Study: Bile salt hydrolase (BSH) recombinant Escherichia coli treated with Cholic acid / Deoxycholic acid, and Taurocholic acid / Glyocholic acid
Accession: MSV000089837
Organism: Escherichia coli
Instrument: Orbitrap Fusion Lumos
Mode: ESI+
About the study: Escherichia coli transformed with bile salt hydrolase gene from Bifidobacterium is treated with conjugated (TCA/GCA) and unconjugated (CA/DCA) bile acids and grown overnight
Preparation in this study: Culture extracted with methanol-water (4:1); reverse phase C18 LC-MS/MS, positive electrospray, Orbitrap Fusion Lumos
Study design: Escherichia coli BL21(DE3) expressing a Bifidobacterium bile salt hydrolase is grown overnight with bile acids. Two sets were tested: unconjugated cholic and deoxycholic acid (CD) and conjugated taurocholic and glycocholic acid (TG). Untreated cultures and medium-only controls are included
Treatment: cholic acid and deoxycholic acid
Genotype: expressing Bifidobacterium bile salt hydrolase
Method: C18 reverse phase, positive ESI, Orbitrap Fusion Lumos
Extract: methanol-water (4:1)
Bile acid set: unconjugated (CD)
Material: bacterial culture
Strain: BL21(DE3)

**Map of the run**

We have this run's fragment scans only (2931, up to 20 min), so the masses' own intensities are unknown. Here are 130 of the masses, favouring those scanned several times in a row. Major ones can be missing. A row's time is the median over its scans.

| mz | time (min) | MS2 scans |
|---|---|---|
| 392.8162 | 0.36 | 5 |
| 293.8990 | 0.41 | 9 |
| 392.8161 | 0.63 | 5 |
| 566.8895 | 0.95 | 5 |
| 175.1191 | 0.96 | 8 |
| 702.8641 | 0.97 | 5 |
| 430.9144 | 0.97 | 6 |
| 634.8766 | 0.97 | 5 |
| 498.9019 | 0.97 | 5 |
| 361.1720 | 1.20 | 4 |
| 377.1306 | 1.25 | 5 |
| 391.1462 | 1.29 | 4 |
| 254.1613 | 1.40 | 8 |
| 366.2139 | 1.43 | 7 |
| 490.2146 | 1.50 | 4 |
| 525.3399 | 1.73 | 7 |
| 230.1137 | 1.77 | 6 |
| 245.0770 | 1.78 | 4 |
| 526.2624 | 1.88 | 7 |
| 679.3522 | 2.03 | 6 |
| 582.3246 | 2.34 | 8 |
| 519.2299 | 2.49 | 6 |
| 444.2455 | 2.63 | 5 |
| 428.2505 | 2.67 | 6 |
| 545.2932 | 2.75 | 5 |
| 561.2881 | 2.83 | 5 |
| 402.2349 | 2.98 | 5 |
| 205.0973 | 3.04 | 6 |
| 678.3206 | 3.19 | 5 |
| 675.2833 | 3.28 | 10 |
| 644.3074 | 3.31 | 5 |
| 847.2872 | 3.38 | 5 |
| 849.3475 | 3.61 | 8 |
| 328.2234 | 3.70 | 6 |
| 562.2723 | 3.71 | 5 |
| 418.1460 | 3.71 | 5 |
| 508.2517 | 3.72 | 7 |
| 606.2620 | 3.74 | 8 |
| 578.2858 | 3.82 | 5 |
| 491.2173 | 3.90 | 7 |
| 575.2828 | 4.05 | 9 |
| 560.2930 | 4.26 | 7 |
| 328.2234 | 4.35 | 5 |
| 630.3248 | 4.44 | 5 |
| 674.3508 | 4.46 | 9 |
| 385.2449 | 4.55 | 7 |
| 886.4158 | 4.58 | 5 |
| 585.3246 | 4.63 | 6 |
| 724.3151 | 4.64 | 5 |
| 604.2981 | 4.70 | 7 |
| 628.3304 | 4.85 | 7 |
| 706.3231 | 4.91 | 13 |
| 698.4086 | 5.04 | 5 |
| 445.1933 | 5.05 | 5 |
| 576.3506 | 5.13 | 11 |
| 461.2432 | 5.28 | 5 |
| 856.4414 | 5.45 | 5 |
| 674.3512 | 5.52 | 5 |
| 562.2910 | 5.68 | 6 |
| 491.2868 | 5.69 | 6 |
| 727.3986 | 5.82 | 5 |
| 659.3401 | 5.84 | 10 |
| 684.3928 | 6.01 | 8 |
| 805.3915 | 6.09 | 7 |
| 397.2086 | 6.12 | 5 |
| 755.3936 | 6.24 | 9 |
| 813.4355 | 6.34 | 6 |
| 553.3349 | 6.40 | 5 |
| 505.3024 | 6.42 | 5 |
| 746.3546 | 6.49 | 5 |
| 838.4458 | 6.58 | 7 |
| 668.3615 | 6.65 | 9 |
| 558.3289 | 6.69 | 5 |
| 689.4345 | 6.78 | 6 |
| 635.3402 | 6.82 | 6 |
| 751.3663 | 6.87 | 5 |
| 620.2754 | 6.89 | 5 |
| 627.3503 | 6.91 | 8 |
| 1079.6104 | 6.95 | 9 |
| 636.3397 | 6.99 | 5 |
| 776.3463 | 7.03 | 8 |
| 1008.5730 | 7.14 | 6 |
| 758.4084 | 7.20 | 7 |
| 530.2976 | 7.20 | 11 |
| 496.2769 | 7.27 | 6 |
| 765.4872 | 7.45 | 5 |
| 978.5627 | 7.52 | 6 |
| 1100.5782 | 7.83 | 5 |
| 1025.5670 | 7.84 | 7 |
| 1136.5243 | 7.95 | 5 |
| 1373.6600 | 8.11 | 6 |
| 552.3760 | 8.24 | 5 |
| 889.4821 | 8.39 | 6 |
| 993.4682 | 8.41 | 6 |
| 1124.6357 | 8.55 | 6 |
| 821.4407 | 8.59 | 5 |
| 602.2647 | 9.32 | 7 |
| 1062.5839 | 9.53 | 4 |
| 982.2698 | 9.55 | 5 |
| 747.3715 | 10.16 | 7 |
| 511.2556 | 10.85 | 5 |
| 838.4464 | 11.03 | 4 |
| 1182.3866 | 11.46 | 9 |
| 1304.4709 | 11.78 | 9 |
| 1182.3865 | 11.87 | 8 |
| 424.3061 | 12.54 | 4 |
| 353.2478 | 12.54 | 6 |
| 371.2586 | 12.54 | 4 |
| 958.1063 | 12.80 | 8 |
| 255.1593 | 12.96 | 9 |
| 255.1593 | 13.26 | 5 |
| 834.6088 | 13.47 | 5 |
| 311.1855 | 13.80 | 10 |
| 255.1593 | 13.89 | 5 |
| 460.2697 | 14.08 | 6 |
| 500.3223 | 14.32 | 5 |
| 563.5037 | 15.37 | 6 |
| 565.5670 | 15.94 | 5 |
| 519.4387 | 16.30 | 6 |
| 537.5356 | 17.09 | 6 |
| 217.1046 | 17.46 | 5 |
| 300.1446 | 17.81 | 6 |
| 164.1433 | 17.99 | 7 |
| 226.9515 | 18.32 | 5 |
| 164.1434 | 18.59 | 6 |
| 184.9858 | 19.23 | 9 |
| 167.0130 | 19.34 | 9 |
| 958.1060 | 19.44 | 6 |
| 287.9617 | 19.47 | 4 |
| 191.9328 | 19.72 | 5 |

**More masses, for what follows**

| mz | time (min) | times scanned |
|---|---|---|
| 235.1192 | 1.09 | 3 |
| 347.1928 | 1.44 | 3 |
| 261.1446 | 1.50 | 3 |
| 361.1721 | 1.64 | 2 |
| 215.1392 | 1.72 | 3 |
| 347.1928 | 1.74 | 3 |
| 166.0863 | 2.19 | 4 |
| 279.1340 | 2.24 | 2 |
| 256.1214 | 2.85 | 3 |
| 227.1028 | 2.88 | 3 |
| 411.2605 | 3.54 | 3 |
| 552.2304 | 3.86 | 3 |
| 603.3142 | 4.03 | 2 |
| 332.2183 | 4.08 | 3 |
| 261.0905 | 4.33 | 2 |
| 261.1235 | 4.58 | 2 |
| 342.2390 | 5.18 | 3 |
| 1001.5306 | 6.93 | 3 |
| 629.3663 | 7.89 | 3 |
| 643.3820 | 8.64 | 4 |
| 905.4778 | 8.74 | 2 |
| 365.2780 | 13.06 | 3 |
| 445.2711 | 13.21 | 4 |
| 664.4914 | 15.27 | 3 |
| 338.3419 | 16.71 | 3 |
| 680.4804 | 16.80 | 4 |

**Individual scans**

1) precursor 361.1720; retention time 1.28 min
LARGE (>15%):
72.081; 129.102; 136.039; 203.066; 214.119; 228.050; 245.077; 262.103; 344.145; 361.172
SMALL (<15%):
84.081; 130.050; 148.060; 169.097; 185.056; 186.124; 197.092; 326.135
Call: [M+H]+ of C14H24N4O7; a weak lead is Val-Asn-Glu, CC(C)C(N)C(=O)NC(CC(N)=O)C(=O)NC(CCC(=O)O)C(=O)O or something close to it. Confidence 0.60.
Peak assignments:
  m/z 361.172 C14H25N4O7+ (precursor)
  m/z 344.145 C14H22N3O7+ (NH3 lost)
  m/z 326.135 C14H20N3O6+ (H2O + NH3 lost)
  m/z 262.103 C9H16N3O6+ (C5H9NO lost)
  m/z 245.077 C9H13N2O6+ (C5H12N2O lost)
  m/z 228.050 C9H10NO6+ (C5H15N3O lost)
  m/z 214.119 C9H16N3O3+ (C5H9NO4 lost)
  m/z 203.066 C7H11N2O5+ (C7H14N2O2 lost)
  m/z 197.092 C9H13N2O3+ (C5H12N2O4 lost)
  m/z 186.124 C8H16N3O2+ (C6H9NO5 lost)
  m/z 185.056 C7H9N2O4+ (C7H16N2O3 lost)
  m/z 169.097 C8H13N2O2+ (C6H12N2O5 lost)
  m/z 136.039 C7H6NO2+
  m/z 130.050 C5H8NO3+
  m/z 129.102 C6H13N2O+
  m/z 84.081 C5H10N+
  m/z 72.081 C4H10N+

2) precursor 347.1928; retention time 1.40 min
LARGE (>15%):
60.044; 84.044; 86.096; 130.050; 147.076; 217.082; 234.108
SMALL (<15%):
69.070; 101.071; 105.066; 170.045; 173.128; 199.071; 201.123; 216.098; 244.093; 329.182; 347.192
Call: [M+H]+ of C14H26N4O6; a weak lead is Ile-Ser-Gln, CCC(C)C(N)C(=O)NC(CO)C(=O)NC(CCC(N)=O)C(=O)O or something close to it. Confidence 0.51. Likely class: Polypeptides.
Peak assignments:
  m/z 347.192 C14H27N4O6+ (precursor)
  m/z 329.182 C14H25N4O5+ (H2O lost)
  m/z 234.108 C8H16N3O5+ (C6H11NO lost)
  m/z 217.082 C8H13N2O5+ (C6H14N2O lost)
  m/z 216.098 C8H14N3O4+ (C6H13NO2 lost)
  m/z 201.123 C9H17N2O3+ (C5H10N2O3 lost)
  m/z 199.071 C8H11N2O4+ (C6H16N2O2 lost)
  m/z 173.128 C8H17N2O2+ (C6H10N2O4 lost)
  m/z 170.045 C7H8NO4+ (C7H19N3O2 lost)
  m/z 147.076 C5H11N2O3+
  m/z 130.050 C5H8NO3+
  m/z 105.066 C3H9N2O2+
  m/z 101.071 C4H9N2O+
  m/z 86.096 C5H12N+
  m/z 84.044 C4H6NO+
  m/z 69.070 C5H9+
  m/z 60.044 C2H6NO+
Chance of each structure for C14H26N4O6 [M+H]+:
  Ile-Ser-Gln, CCC(C)C(N)C(=O)NC(CO)C(=O)NC(CCC(N)=O)C(=O)O 26%
  something else 74%

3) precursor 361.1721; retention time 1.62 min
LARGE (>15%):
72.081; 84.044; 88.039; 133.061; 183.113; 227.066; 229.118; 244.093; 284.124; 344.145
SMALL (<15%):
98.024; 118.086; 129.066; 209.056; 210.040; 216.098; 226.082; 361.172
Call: [M+H]+ of C14H24N4O7; probably Asp-Gln-Val, CC(C)C(NC(=O)C(CCC(N)=O)NC(=O)C(N)CC(=O)O)C(=O)O or a near isomer. Confidence 0.71.
Peak assignments:
  m/z 361.172 C14H25N4O7+ (precursor)
  m/z 344.145 C14H22N3O7+ (NH3 lost)
  m/z 284.124 C12H18N3O5+ (C2H7NO2 lost)
  m/z 244.093 C9H14N3O5+ (C5H11NO2 lost)
  m/z 229.118 C10H17N2O4+ (C4H8N2O3 lost)
  m/z 227.066 C9H11N2O5+ (C5H14N2O2 lost)
  m/z 226.082 C9H12N3O4+ (C5H13NO3 lost)
  m/z 216.098 C8H14N3O4+ (C6H11NO3 lost)
  m/z 183.113 C9H15N2O2+ (C5H10N2O5 lost)
  m/z 133.061 C4H9N2O3+
  m/z 129.066 C5H9N2O2+
  m/z 118.086 C5H12NO2+
  m/z 98.024 C4H4NO2+
  m/z 88.039 C3H6NO2+
  m/z 84.044 C4H6NO+
  m/z 72.081 C4H10N+

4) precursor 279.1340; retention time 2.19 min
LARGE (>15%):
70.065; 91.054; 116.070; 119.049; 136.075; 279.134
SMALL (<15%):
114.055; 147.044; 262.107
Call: [M+H]+, C14H18N2O4, NC(Cc1ccc(O)cc1)C(=O)N1CCCC1C(=O)O, tyrosyl-proline [level 2] Isomers are not excluded. (Organic acids and derivatives > Carboxylic acids and derivatives).
Peak assignments:
  m/z 279.134 C14H19N2O4+ (precursor)
  m/z 262.107 C14H16NO4+ (NH3 lost)
  m/z 147.044 C9H7O2+ (C5H12N2O2 lost)
  m/z 136.075 C8H10NO+ tyrosine immonium
  m/z 119.049 C8H7O+ (C6H12N2O3 lost)
  m/z 116.070 C5H10NO2+ (piece *N1CCCC1C(=O)O)
  m/z 114.055 C5H8NO2+ (piece *N1CCCC1C(=O)O)
  m/z 91.054 C7H7+ benzyl/tropylium
  m/z 70.065 C4H8N+ pyrrolinium (proline/pyrrolidine immonium)

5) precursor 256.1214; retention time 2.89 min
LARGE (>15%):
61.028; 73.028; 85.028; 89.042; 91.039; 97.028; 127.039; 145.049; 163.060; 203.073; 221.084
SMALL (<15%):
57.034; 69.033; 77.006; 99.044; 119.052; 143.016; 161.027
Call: [M+NH4]+ of C9H18O5S; best candidate, uncertain: IPTG, CC(C)SC1OC(CO)C(O)C(O)C1O. Confidence 0.58. Likely class: Organooxygen compounds.
Peak assignments:
  m/z 221.084 C9H17O4S+ (H2O + NH3 lost)
  m/z 203.073 C9H15O3S+ (2 H2O + NH3 lost)
  m/z 163.060 C6H11O5+
  m/z 161.027 C6H9O3S+
  m/z 145.049 C6H9O4+
  m/z 143.016 C6H7O2S+
  m/z 127.039 C6H7O3+
  m/z 119.052 C5H11OS+ (C4H11NO4 lost)
  m/z 99.044 C5H7O2+
  m/z 97.028 C5H5O2+
  m/z 91.039 C3H7O3+ (C6H15NO2S lost)
  m/z 89.042 C4H9S+ (C5H13NO5 lost)
  m/z 85.028 C4H5O2+
  m/z 77.006 C2H5OS+ (C7H17NO4 lost)
  m/z 73.028 C3H5O2+
  m/z 69.033 C4H5O+
  m/z 61.028 C2H5O2+ (C7H17NO3S lost)
  m/z 57.034 C3H5O+
Chance of each structure for C9H18O5S [M+NH4]+:
  IPTG, CC(C)SC1OC(CO)C(O)C(O)C1O 58%
  2-(hydroxymethyl)-6-propylsulfanyloxane-3,4,5-triol, CCCSC1OC(CO)C(O)C(O)C1O 11%
  CC(C)SC1OC(C(O)CO)C(O)C1O 4%
  CCCSC1OC(C(O)CO)C(O)C1O 3%
  something else 24%

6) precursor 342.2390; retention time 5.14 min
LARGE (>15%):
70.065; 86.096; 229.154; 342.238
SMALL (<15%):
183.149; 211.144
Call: Neutral formula C17H31N3O4 ([M+H]+); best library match diprotin A, SMILES CCC(C)C(N)C(=O)N1CCCC1C(=O)NC(C(=O)O)C(C)CC. No standard was run, so an isomer is possible. Class: Organic acids and derivatives / Carboxylic acids and derivatives.
Peak assignments:
  m/z 342.238 C17H32N3O4+ (precursor)
  m/z 229.154 C11H21N2O3+ (C6H11NO lost)
  m/z 211.144 C11H19N2O2+ (C6H13NO2 lost)
  m/z 183.149 C10H19N2O+ (C7H13NO3 lost)
  m/z 86.096 C5H12N+
  m/z 70.065 C4H8N+

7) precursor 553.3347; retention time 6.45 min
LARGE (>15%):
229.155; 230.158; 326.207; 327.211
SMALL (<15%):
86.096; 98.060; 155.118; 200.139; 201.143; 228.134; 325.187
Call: [M+H]+ of C26H44N6O7; a weak lead is CCC(C)C(NC(=O)C(N)CC(N)=O)C(=O)N1CCCC1C(=O)N1CCCC1C(=O)NC(CC(C)C)C(=O)O or something close to it. Confidence 0.53. Likely class: Polypeptides.
Peak assignments:
  m/z 326.207 C16H28N3O4+
  m/z 229.155 C11H21N2O3+
  m/z 200.139 C9H18N3O2+
  m/z 86.096 C5H12N+

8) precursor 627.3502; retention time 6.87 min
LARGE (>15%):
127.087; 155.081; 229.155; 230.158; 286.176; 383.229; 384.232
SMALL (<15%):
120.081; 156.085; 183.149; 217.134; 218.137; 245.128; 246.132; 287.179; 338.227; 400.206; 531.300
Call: [M+H]+ of C32H46N6O7; a weak lead is Isoleucine, L-prolyl-phenylalanyl-prolylglycyl-prolyl-, CCC(C)C(NC(=O)C1CCCN1C(=O)CNC(=O)C1CCCN1C(=O)C(Cc1ccccc1)NC(=O)C1CCCN1)C(=O)O or something close to it. Confidence 0.66. Likely class: Polypeptides.
Peak assignments:
  m/z 384.232 C27H30NO+
  m/z 383.229 C18H31N4O5+
  m/z 287.179 C22H23+
  m/z 286.176 C13H24N3O4+
  m/z 245.128 C14H17N2O2+
  m/z 229.155 C11H21N2O3+
  m/z 217.134 C13H17N2O+
  m/z 183.149 C10H19N2O+
  m/z 155.081 C7H11N2O2+
  m/z 127.087 C6H11N2O+
  m/z 120.081 C8H10N+

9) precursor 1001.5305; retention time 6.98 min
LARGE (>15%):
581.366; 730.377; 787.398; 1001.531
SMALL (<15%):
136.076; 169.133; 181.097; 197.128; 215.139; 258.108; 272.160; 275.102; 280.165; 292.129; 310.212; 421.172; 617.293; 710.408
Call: [M+H]+ of C47H72N10O14; a weak lead is CC(C)CC(NC(=O)C(NC(=O)C1CCCN1C(=O)C(CCC(=O)O)NC(=O)C(CCC(N)=O)NC(=O)C(N)Cc1ccc(O)cc1)C(C)C)C(=O)NCC(=O)N1CCCC1C(=O)NC(C(=O)O)C(C)C or something close to it. Confidence 0.51. Likely class: Carboxylic acids and derivatives.
Peak assignments:
  m/z 1001.531 C47H73N10O14+ (precursor)
  m/z 310.212 C16H28N3O3+
  m/z 292.129 C14H18N3O4+
  m/z 280.165 C14H22N3O3+
  m/z 275.102 C14H15N2O4+
  m/z 272.160 C12H22N3O4+
  m/z 258.108 C10H16N3O5+
  m/z 215.139 C10H19N2O3+
  m/z 197.128 C10H17N2O2+
  m/z 181.097 C9H13N2O2+
  m/z 169.133 C9H17N2O+
  m/z 136.076 C8H10NO+
Chance of each structure for C47H72N10O14 [M+H]+:
  CC(C)CC(NC(=O)C(NC(=O)C1CCCN1C(=O)C(CCC(=O)O)NC(=O)C(CCC(N)=O)NC(=O)C(N)Cc1ccc(O)cc1)C(C)C)C(=O)NCC(=O)N1CCCC1C(=O)NC(C(=O)O)C(C)C 37%
  something else 63%

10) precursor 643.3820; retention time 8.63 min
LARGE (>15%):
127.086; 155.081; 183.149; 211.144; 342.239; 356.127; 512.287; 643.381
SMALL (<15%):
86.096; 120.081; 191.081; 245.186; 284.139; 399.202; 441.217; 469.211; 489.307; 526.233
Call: [M+H]+ of C33H50N6O7; a weak lead is CCC(C)C(NC(=O)C1CCCN1C(=O)C(Cc1ccccc1)NC(=O)C1CCCN1C(=O)CN)C(=O)NC(CC(C)C)C(=O)O or something close to it. Confidence 0.51. Likely class: Polypeptides.
Peak assignments:
  m/z 643.381 C33H51N6O7+ (precursor)
  m/z 512.287 C27H38N5O5+ (C6H13NO2 lost)
  m/z 489.307 C26H41N4O5+ (C7H10N2O2 lost)
  m/z 399.202 C21H27N4O4+
  m/z 342.239 C17H32N3O4+
  m/z 284.139 C16H18N3O2+
  m/z 245.186 C12H25N2O3+
  m/z 211.144 C11H19N2O2+
  m/z 191.081 C10H11N2O2+
  m/z 183.149 C10H19N2O+
  m/z 155.081 C7H11N2O2+
  m/z 127.086 C6H11N2O+
  m/z 120.081 C8H10N+
  m/z 86.096 C5H12N+
Chance of each structure for C33H50N6O7 [M+H]+:
  CCC(C)C(NC(=O)C1CCCN1C(=O)C(Cc1ccccc1)NC(=O)C1CCCN1C(=O)CN)C(=O)NC(CC(C)C)C(=O)O 18%
  CCC(C)C(NC(=O)C(NC(=O)C1CCCN1C(=O)C(Cc1ccccc1)NC(=O)C1CCCN1C(=O)CN)C(C)CC)C(=O)O 10%
  CC(C)CC(NC(=O)C(CC(C)C)NC(=O)C1CCCN1C(=O)C(Cc1ccccc1)NC(=O)C1CCCN1C(=O)CN)C(=O)O (in silico) 3%
  something else 69%

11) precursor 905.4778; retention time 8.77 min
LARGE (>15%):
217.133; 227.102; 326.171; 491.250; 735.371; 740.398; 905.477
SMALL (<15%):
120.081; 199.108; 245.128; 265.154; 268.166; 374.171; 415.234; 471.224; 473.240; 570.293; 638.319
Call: [M+H]+ of C46H64N8O11; a weak lead is CC(NC(=O)C(N)C(C)C)C(=O)N1CCCC1C(=O)NC(Cc1ccccc1)C(=O)N1CCCC1C(=O)NC(CCC(=O)O)C(=O)NC(C(=O)NC(Cc1ccccc1)C(=O)O)C(C)C or something close to it. Confidence 0.52. Likely class: Carboxylic acids and derivatives.
Peak assignments:
  m/z 905.477 C46H65N8O11+ (precursor)
  m/z 326.171 C15H24N3O5+
  m/z 268.166 C13H22N3O3+
  m/z 265.154 C14H21N2O3+
  m/z 245.128 C14H17N2O2+
  m/z 227.102 C10H15N2O4+
  m/z 217.133 C13H17N2O+
  m/z 199.108 C9H15N2O3+
Chance of each structure for C46H64N8O11 [M+H]+:
  CC(NC(=O)C(N)C(C)C)C(=O)N1CCCC1C(=O)NC(Cc1ccccc1)C(=O)N1CCCC1C(=O)NC(CCC(=O)O)C(=O)NC(C(=O)NC(Cc1ccccc1)C(=O)O)C(C)C 38%
  something else 62%

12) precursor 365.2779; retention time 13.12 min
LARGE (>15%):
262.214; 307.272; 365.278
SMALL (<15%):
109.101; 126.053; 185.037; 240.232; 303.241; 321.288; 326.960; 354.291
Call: [M+Na]+ of C19H38N2O3: Lauramidopropyl betaine, CCCCCCCCCCCC(=O)NCCC[N+](C)(C)CC(=O)[O-], or an isomer much like it. Confidence 0.94. Likely class: Carboxylic acids and derivatives.
Peak assignments:
  m/z 365.278 C19H38N2NaO3+ (precursor)
  m/z 307.272 C17H36N2NaO+ (C2H2O2 lost)
  m/z 262.214 C15H29NNaO+ (C4H9NO2 lost)
  m/z 240.232 C15H30NO+ (C4H8NNaO2 lost)
  m/z 126.053 C4H9NNaO2+

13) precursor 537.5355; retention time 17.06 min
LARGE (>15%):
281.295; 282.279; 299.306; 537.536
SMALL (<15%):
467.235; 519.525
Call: [M+H]+ of C34H68N2O2; probably N-[2-(hexadecanoylamino)ethyl]hexadecanamide, CCCCCCCCCCCCCCCC(=O)NCCNC(=O)CCCCCCCCCCCCCCC or a near isomer. Confidence 0.73. Likely class: Fatty Acyls.
Peak assignments:
  m/z 537.536 C34H69N2O2+ (precursor)
  m/z 299.306 C18H39N2O+
  m/z 282.279 C18H36NO+
  m/z 281.295 C18H37N2+

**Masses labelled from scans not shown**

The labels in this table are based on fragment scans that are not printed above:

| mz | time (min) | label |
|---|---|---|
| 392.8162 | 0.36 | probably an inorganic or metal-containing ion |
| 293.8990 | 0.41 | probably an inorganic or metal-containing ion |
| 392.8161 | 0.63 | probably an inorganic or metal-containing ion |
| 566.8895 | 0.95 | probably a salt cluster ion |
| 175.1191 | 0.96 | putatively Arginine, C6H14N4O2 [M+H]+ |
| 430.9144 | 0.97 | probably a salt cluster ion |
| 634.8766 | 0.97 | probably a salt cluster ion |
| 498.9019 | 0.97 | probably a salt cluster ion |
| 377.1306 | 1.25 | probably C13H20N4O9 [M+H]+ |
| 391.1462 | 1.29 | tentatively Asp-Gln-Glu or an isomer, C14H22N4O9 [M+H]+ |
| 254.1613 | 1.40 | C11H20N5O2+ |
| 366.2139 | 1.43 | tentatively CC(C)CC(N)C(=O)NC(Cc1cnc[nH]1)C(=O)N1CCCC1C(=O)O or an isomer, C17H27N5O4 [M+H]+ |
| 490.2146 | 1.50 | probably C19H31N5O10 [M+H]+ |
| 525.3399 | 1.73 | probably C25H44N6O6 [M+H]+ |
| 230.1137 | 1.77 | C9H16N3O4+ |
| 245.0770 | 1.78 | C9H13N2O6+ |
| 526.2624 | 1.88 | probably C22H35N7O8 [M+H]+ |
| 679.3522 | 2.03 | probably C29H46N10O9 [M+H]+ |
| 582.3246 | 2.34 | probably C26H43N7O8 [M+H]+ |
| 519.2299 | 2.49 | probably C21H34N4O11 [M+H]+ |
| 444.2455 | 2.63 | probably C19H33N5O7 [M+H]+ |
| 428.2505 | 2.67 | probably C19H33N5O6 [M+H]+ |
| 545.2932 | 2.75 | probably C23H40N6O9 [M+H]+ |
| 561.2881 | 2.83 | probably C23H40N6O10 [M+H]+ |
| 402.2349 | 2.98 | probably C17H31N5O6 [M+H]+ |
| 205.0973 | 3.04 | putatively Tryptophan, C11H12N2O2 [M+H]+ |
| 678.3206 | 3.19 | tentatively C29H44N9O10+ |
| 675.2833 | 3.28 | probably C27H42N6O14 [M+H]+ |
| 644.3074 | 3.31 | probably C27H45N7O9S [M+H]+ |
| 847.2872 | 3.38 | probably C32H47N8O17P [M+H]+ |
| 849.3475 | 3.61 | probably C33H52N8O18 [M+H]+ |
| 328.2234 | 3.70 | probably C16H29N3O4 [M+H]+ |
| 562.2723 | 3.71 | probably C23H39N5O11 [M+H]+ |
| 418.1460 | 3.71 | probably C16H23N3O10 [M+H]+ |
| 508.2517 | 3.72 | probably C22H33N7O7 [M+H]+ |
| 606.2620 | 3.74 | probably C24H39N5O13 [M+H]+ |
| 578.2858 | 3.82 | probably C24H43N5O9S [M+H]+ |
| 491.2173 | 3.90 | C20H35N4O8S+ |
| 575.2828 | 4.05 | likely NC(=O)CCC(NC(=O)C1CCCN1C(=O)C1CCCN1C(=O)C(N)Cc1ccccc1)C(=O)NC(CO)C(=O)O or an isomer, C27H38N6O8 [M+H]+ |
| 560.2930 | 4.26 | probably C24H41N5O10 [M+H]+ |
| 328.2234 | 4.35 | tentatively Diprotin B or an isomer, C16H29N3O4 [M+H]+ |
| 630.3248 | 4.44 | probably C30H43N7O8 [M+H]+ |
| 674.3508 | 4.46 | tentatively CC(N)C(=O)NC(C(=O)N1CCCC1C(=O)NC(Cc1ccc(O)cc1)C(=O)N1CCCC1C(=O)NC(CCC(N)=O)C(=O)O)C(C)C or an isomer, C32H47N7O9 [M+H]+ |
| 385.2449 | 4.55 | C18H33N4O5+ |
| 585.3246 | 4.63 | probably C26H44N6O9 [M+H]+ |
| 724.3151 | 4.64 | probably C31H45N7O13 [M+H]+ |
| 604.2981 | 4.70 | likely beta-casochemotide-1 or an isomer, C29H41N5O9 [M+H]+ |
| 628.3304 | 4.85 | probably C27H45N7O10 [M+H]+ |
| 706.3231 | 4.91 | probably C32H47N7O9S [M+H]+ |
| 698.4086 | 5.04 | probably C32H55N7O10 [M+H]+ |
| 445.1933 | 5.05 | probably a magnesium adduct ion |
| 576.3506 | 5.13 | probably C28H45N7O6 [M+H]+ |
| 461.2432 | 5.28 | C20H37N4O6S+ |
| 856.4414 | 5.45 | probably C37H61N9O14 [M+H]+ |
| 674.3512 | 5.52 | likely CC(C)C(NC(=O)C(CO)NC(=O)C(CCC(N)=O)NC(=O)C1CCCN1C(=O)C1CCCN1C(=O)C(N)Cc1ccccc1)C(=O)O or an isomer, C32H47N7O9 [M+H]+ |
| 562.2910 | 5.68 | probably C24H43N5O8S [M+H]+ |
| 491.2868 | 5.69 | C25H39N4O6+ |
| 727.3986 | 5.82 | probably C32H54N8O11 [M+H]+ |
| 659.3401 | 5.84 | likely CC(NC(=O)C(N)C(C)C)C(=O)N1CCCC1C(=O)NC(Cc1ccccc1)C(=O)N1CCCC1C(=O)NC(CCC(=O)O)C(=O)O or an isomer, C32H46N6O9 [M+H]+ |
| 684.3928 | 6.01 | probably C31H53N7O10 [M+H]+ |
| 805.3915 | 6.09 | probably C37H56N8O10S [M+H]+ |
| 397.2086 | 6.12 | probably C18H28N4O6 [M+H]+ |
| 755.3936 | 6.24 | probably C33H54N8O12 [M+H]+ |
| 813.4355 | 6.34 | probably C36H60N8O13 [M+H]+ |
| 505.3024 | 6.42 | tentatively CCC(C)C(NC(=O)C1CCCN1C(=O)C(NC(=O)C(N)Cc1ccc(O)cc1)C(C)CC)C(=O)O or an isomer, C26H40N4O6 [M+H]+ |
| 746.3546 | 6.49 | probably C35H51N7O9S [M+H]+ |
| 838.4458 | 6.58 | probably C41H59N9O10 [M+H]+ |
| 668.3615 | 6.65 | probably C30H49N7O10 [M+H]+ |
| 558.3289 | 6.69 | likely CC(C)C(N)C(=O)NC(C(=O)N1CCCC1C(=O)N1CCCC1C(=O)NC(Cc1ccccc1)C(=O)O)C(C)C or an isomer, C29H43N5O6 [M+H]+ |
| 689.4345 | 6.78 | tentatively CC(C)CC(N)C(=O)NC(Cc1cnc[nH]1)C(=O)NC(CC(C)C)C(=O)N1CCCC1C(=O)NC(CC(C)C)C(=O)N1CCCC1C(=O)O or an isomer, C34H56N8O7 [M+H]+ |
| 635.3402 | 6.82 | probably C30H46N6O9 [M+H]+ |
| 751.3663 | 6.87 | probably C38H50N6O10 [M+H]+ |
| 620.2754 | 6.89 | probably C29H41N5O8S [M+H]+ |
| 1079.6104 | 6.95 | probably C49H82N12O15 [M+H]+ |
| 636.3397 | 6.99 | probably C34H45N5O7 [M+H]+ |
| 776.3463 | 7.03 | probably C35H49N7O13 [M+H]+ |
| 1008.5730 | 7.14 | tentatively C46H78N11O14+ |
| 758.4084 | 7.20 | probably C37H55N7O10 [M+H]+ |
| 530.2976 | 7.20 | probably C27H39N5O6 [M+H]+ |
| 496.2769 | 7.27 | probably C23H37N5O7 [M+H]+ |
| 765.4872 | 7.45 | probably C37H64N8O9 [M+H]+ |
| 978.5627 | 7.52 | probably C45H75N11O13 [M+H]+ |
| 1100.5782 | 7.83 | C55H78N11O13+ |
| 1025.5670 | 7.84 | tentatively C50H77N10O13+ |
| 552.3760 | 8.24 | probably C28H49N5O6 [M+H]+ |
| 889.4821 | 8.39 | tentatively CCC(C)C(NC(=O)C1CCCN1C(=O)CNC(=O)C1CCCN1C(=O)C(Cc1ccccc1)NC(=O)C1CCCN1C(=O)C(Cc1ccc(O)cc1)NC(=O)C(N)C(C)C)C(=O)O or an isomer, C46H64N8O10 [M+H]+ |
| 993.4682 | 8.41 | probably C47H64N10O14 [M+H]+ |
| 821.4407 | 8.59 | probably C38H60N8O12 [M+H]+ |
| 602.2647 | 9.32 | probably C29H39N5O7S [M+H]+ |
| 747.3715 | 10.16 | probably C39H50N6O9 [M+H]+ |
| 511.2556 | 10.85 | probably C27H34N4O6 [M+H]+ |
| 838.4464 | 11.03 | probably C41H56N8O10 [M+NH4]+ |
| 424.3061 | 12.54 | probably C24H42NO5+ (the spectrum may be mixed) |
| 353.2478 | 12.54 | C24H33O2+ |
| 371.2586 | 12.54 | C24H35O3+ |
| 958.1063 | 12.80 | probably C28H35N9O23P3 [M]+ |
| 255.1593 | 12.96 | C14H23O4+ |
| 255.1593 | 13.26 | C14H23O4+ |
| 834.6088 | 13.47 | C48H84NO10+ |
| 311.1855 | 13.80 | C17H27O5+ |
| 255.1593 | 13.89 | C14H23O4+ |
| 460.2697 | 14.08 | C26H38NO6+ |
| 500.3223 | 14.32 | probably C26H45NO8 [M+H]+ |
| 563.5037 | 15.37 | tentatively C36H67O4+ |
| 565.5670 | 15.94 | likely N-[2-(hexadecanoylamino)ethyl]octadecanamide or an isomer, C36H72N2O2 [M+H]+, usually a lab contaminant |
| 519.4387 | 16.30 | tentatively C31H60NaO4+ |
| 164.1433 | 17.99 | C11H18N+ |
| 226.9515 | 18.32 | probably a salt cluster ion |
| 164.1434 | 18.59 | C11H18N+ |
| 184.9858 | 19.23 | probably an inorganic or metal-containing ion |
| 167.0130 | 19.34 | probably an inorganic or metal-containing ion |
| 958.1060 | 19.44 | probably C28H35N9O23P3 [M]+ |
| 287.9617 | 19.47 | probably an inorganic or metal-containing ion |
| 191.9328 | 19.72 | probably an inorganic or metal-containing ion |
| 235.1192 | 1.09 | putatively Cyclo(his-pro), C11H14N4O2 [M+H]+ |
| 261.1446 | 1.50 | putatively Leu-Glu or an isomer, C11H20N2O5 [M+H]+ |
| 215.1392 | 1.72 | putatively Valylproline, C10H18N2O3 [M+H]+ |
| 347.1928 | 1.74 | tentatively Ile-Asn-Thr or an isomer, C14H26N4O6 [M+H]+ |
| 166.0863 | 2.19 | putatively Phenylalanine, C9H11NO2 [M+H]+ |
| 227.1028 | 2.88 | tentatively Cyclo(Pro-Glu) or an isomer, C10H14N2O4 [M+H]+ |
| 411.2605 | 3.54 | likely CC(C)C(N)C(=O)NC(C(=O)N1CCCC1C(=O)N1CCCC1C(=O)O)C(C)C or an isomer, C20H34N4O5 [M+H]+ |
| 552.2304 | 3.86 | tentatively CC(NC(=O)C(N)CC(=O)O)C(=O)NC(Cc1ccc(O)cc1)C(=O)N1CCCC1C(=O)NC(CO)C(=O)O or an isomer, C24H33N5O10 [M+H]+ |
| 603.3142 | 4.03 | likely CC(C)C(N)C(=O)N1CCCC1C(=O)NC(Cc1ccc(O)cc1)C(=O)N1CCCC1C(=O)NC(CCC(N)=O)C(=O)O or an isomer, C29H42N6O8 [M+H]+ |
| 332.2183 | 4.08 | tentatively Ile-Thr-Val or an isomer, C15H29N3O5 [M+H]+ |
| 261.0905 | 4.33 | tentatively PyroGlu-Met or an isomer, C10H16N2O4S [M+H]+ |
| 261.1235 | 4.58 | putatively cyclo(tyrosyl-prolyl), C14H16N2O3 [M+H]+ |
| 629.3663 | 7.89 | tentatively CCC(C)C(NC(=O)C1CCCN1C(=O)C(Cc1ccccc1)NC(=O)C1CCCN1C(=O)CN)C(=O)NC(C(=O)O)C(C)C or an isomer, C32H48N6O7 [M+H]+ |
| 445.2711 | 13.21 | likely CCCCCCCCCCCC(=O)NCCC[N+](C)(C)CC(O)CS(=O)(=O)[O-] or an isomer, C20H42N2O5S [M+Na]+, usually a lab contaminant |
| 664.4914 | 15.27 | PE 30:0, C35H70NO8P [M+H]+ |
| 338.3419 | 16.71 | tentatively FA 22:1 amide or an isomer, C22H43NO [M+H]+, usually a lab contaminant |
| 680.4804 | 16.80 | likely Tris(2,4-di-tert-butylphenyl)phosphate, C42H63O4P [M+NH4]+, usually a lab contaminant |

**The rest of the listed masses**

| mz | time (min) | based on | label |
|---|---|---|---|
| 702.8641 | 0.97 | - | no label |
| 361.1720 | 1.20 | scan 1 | tentatively Val-Asn-Glu or an isomer, C14H24N4O7 [M+H]+ |
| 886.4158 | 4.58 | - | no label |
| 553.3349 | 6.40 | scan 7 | tentatively CCC(C)C(NC(=O)C(N)CC(N)=O)C(=O)N1CCCC1C(=O)N1CCCC1C(=O)NC(CC(C)C)C(=O)O or an isomer, C26H44N6O7 [M+H]+ |
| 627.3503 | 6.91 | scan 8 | tentatively Isoleucine, L-prolyl-phenylalanyl-prolylglycyl-prolyl- or an isomer, C32H46N6O7 [M+H]+ |
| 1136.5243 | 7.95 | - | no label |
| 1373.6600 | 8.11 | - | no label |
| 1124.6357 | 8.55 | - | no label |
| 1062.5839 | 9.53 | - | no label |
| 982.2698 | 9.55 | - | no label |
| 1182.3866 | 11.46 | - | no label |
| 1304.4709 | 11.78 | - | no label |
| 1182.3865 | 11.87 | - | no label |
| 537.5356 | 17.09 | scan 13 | likely N-[2-(hexadecanoylamino)ethyl]hexadecanamide or an isomer, C34H68N2O2 [M+H]+, usually a lab contaminant |
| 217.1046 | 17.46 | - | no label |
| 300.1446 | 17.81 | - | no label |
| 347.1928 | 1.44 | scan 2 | tentatively Ile-Ser-Gln or an isomer, C14H26N4O6 [M+H]+ |
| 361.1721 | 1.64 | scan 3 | likely Asp-Gln-Val or an isomer, C14H24N4O7 [M+H]+ |
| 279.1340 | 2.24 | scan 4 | putatively tyrosyl-proline, C14H18N2O4 [M+H]+ |
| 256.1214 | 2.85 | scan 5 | tentatively IPTG, C9H18O5S [M+NH4]+, usually a lab contaminant |
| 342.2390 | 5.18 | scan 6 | putatively diprotin A or an isomer, C17H31N3O4 [M+H]+ |
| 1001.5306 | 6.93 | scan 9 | tentatively CC(C)CC(NC(=O)C(NC(=O)C1CCCN1C(=O)C(CCC(=O)O)NC(=O)C(CCC(N)=O)NC(=O)C(N)Cc1ccc(O)cc1)C(C)C)C(=O)NCC(=O)N1CCCC1C(=O)NC(C(=O)O)C(C)C or an isomer, C47H72N10O14 [M+H]+ |
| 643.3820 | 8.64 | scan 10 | tentatively CCC(C)C(NC(=O)C1CCCN1C(=O)C(Cc1ccccc1)NC(=O)C1CCCN1C(=O)CN)C(=O)NC(CC(C)C)C(=O)O or an isomer, C33H50N6O7 [M+H]+ |
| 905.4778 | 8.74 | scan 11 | tentatively CC(NC(=O)C(N)C(C)C)C(=O)N1CCCC1C(=O)NC(Cc1ccccc1)C(=O)N1CCCC1C(=O)NC(CCC(=O)O)C(=O)NC(C(=O)NC(Cc1ccccc1)C(=O)O)C(C)C or an isomer, C46H64N8O11 [M+H]+ |
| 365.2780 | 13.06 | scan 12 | Lauramidopropyl betaine or an isomer, C19H38N2O3 [M+Na]+, usually a lab contaminant |

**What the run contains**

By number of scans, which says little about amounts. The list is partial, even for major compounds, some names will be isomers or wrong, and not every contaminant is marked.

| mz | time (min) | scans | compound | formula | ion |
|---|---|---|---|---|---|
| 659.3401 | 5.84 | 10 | likely CC(NC(=O)C(N)C(C)C)C(=O)N1CCCC1C(=O)NC(Cc1ccccc1)C(=O)N1CCCC1C(=O)NC(CCC(=O)O)C(=O)O or an isomer | C32H46N6O9 | [M+H]+ |
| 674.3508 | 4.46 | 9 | tentatively CC(N)C(=O)NC(C(=O)N1CCCC1C(=O)NC(Cc1ccc(O)cc1)C(=O)N1CCCC1C(=O)NC(CCC(N)=O)C(=O)O)C(C)C or an isomer | C32H47N7O9 | [M+H]+ |
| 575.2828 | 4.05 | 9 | likely NC(=O)CCC(NC(=O)C1CCCN1C(=O)C1CCCN1C(=O)C(N)Cc1ccccc1)C(=O)NC(CO)C(=O)O or an isomer | C27H38N6O8 | [M+H]+ |
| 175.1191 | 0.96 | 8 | putatively Arginine | C6H14N4O2 | [M+H]+ |
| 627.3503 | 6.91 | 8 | tentatively Isoleucine, L-prolyl-phenylalanyl-prolylglycyl-prolyl- or an isomer | C32H46N6O7 | [M+H]+ |
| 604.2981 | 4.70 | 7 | likely beta-casochemotide-1 or an isomer | C29H41N5O9 | [M+H]+ |
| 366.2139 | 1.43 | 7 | tentatively CC(C)CC(N)C(=O)NC(Cc1cnc[nH]1)C(=O)N1CCCC1C(=O)O or an isomer | C17H27N5O4 | [M+H]+ |
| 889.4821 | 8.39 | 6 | tentatively CCC(C)C(NC(=O)C1CCCN1C(=O)CNC(=O)C1CCCN1C(=O)C(Cc1ccccc1)NC(=O)C1CCCN1C(=O)C(Cc1ccc(O)cc1)NC(=O)C(N)C(C)C)C(=O)O or an isomer | C46H64N8O10 | [M+H]+ |
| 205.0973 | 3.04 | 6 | putatively Tryptophan | C11H12N2O2 | [M+H]+ |
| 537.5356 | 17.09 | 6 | likely N-[2-(hexadecanoylamino)ethyl]hexadecanamide or an isomer, usually a lab contaminant | C34H68N2O2 | [M+H]+ |
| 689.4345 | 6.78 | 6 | tentatively CC(C)CC(N)C(=O)NC(Cc1cnc[nH]1)C(=O)NC(CC(C)C)C(=O)N1CCCC1C(=O)NC(CC(C)C)C(=O)N1CCCC1C(=O)O or an isomer | C34H56N8O7 | [M+H]+ |
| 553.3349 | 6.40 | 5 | tentatively CCC(C)C(NC(=O)C(N)CC(N)=O)C(=O)N1CCCC1C(=O)N1CCCC1C(=O)NC(CC(C)C)C(=O)O or an isomer | C26H44N6O7 | [M+H]+ |
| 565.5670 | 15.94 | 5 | likely N-[2-(hexadecanoylamino)ethyl]octadecanamide or an isomer, usually a lab contaminant | C36H72N2O2 | [M+H]+ |
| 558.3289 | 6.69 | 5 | likely CC(C)C(N)C(=O)NC(C(=O)N1CCCC1C(=O)N1CCCC1C(=O)NC(Cc1ccccc1)C(=O)O)C(C)C or an isomer | C29H43N5O6 | [M+H]+ |
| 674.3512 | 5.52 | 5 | likely CC(C)C(NC(=O)C(CO)NC(=O)C(CCC(N)=O)NC(=O)C1CCCN1C(=O)C1CCCN1C(=O)C(N)Cc1ccccc1)C(=O)O or an isomer | C32H47N7O9 | [M+H]+ |
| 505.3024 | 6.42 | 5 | tentatively CCC(C)C(NC(=O)C1CCCN1C(=O)C(NC(=O)C(N)Cc1ccc(O)cc1)C(C)CC)C(=O)O or an isomer | C26H40N4O6 | [M+H]+ |
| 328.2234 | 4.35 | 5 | tentatively Diprotin B or an isomer | C16H29N3O4 | [M+H]+ |
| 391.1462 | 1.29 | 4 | tentatively Asp-Gln-Glu or an isomer | C14H22N4O9 | [M+H]+ |
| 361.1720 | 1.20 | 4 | tentatively Val-Asn-Glu or an isomer | C14H24N4O7 | [M+H]+ |
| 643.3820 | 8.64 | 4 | tentatively CCC(C)C(NC(=O)C1CCCN1C(=O)C(Cc1ccccc1)NC(=O)C1CCCN1C(=O)CN)C(=O)NC(CC(C)C)C(=O)O or an isomer | C33H50N6O7 | [M+H]+ |
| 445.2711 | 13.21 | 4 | likely CCCCCCCCCCCC(=O)NCCC[N+](C)(C)CC(O)CS(=O)(=O)[O-] or an isomer, usually a lab contaminant | C20H42N2O5S | [M+Na]+ |
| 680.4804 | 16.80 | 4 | likely Tris(2,4-di-tert-butylphenyl)phosphate, usually a lab contaminant | C42H63O4P | [M+NH4]+ |
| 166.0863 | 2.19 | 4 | putatively Phenylalanine | C9H11NO2 | [M+H]+ |
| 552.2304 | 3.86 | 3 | tentatively CC(NC(=O)C(N)CC(=O)O)C(=O)NC(Cc1ccc(O)cc1)C(=O)N1CCCC1C(=O)NC(CO)C(=O)O or an isomer | C24H33N5O10 | [M+H]+ |
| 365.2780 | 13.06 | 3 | Lauramidopropyl betaine or an isomer, usually a lab contaminant | C19H38N2O3 | [M+Na]+ |
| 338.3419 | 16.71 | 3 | tentatively FA 22:1 amide or an isomer, usually a lab contaminant | C22H43NO | [M+H]+ |
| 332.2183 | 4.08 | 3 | tentatively Ile-Thr-Val or an isomer | C15H29N3O5 | [M+H]+ |
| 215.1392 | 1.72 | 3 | putatively Valylproline | C10H18N2O3 | [M+H]+ |
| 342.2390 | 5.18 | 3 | putatively diprotin A or an isomer | C17H31N3O4 | [M+H]+ |
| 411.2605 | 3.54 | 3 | likely CC(C)C(N)C(=O)NC(C(=O)N1CCCC1C(=O)N1CCCC1C(=O)O)C(C)C or an isomer | C20H34N4O5 | [M+H]+ |
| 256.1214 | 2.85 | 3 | tentatively IPTG, usually a lab contaminant | C9H18O5S | [M+NH4]+ |
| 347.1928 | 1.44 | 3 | tentatively Ile-Ser-Gln or an isomer | C14H26N4O6 | [M+H]+ |
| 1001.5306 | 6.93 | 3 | tentatively CC(C)CC(NC(=O)C(NC(=O)C1CCCN1C(=O)C(CCC(=O)O)NC(=O)C(CCC(N)=O)NC(=O)C(N)Cc1ccc(O)cc1)C(C)C)C(=O)NCC(=O)N1CCCC1C(=O)NC(C(=O)O)C(C)C or an isomer | C47H72N10O14 | [M+H]+ |
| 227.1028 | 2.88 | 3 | tentatively Cyclo(Pro-Glu) or an isomer | C10H14N2O4 | [M+H]+ |
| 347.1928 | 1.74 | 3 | tentatively Ile-Asn-Thr or an isomer | C14H26N4O6 | [M+H]+ |
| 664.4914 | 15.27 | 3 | PE 30:0 | C35H70NO8P | [M+H]+ |
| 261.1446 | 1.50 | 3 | putatively Leu-Glu or an isomer | C11H20N2O5 | [M+H]+ |
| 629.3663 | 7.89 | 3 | tentatively CCC(C)C(NC(=O)C1CCCN1C(=O)C(Cc1ccccc1)NC(=O)C1CCCN1C(=O)CN)C(=O)NC(C(=O)O)C(C)C or an isomer | C32H48N6O7 | [M+H]+ |
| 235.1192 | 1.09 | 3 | putatively Cyclo(his-pro) | C11H14N4O2 | [M+H]+ |
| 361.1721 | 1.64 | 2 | likely Asp-Gln-Val or an isomer | C14H24N4O7 | [M+H]+ |
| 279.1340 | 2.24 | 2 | putatively tyrosyl-proline | C14H18N2O4 | [M+H]+ |
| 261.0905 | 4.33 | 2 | tentatively PyroGlu-Met or an isomer | C10H16N2O4S | [M+H]+ |
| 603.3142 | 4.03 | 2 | likely CC(C)C(N)C(=O)N1CCCC1C(=O)NC(Cc1ccc(O)cc1)C(=O)N1CCCC1C(=O)NC(CCC(N)=O)C(=O)O or an isomer | C29H42N6O8 | [M+H]+ |
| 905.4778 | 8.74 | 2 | tentatively CC(NC(=O)C(N)C(C)C)C(=O)N1CCCC1C(=O)NC(Cc1ccccc1)C(=O)N1CCCC1C(=O)NC(CCC(=O)O)C(=O)NC(C(=O)NC(Cc1ccccc1)C(=O)O)C(C)C or an isomer | C46H64N8O11 | [M+H]+ |
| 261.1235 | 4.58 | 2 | putatively cyclo(tyrosyl-prolyl) | C14H16N2O3 | [M+H]+ |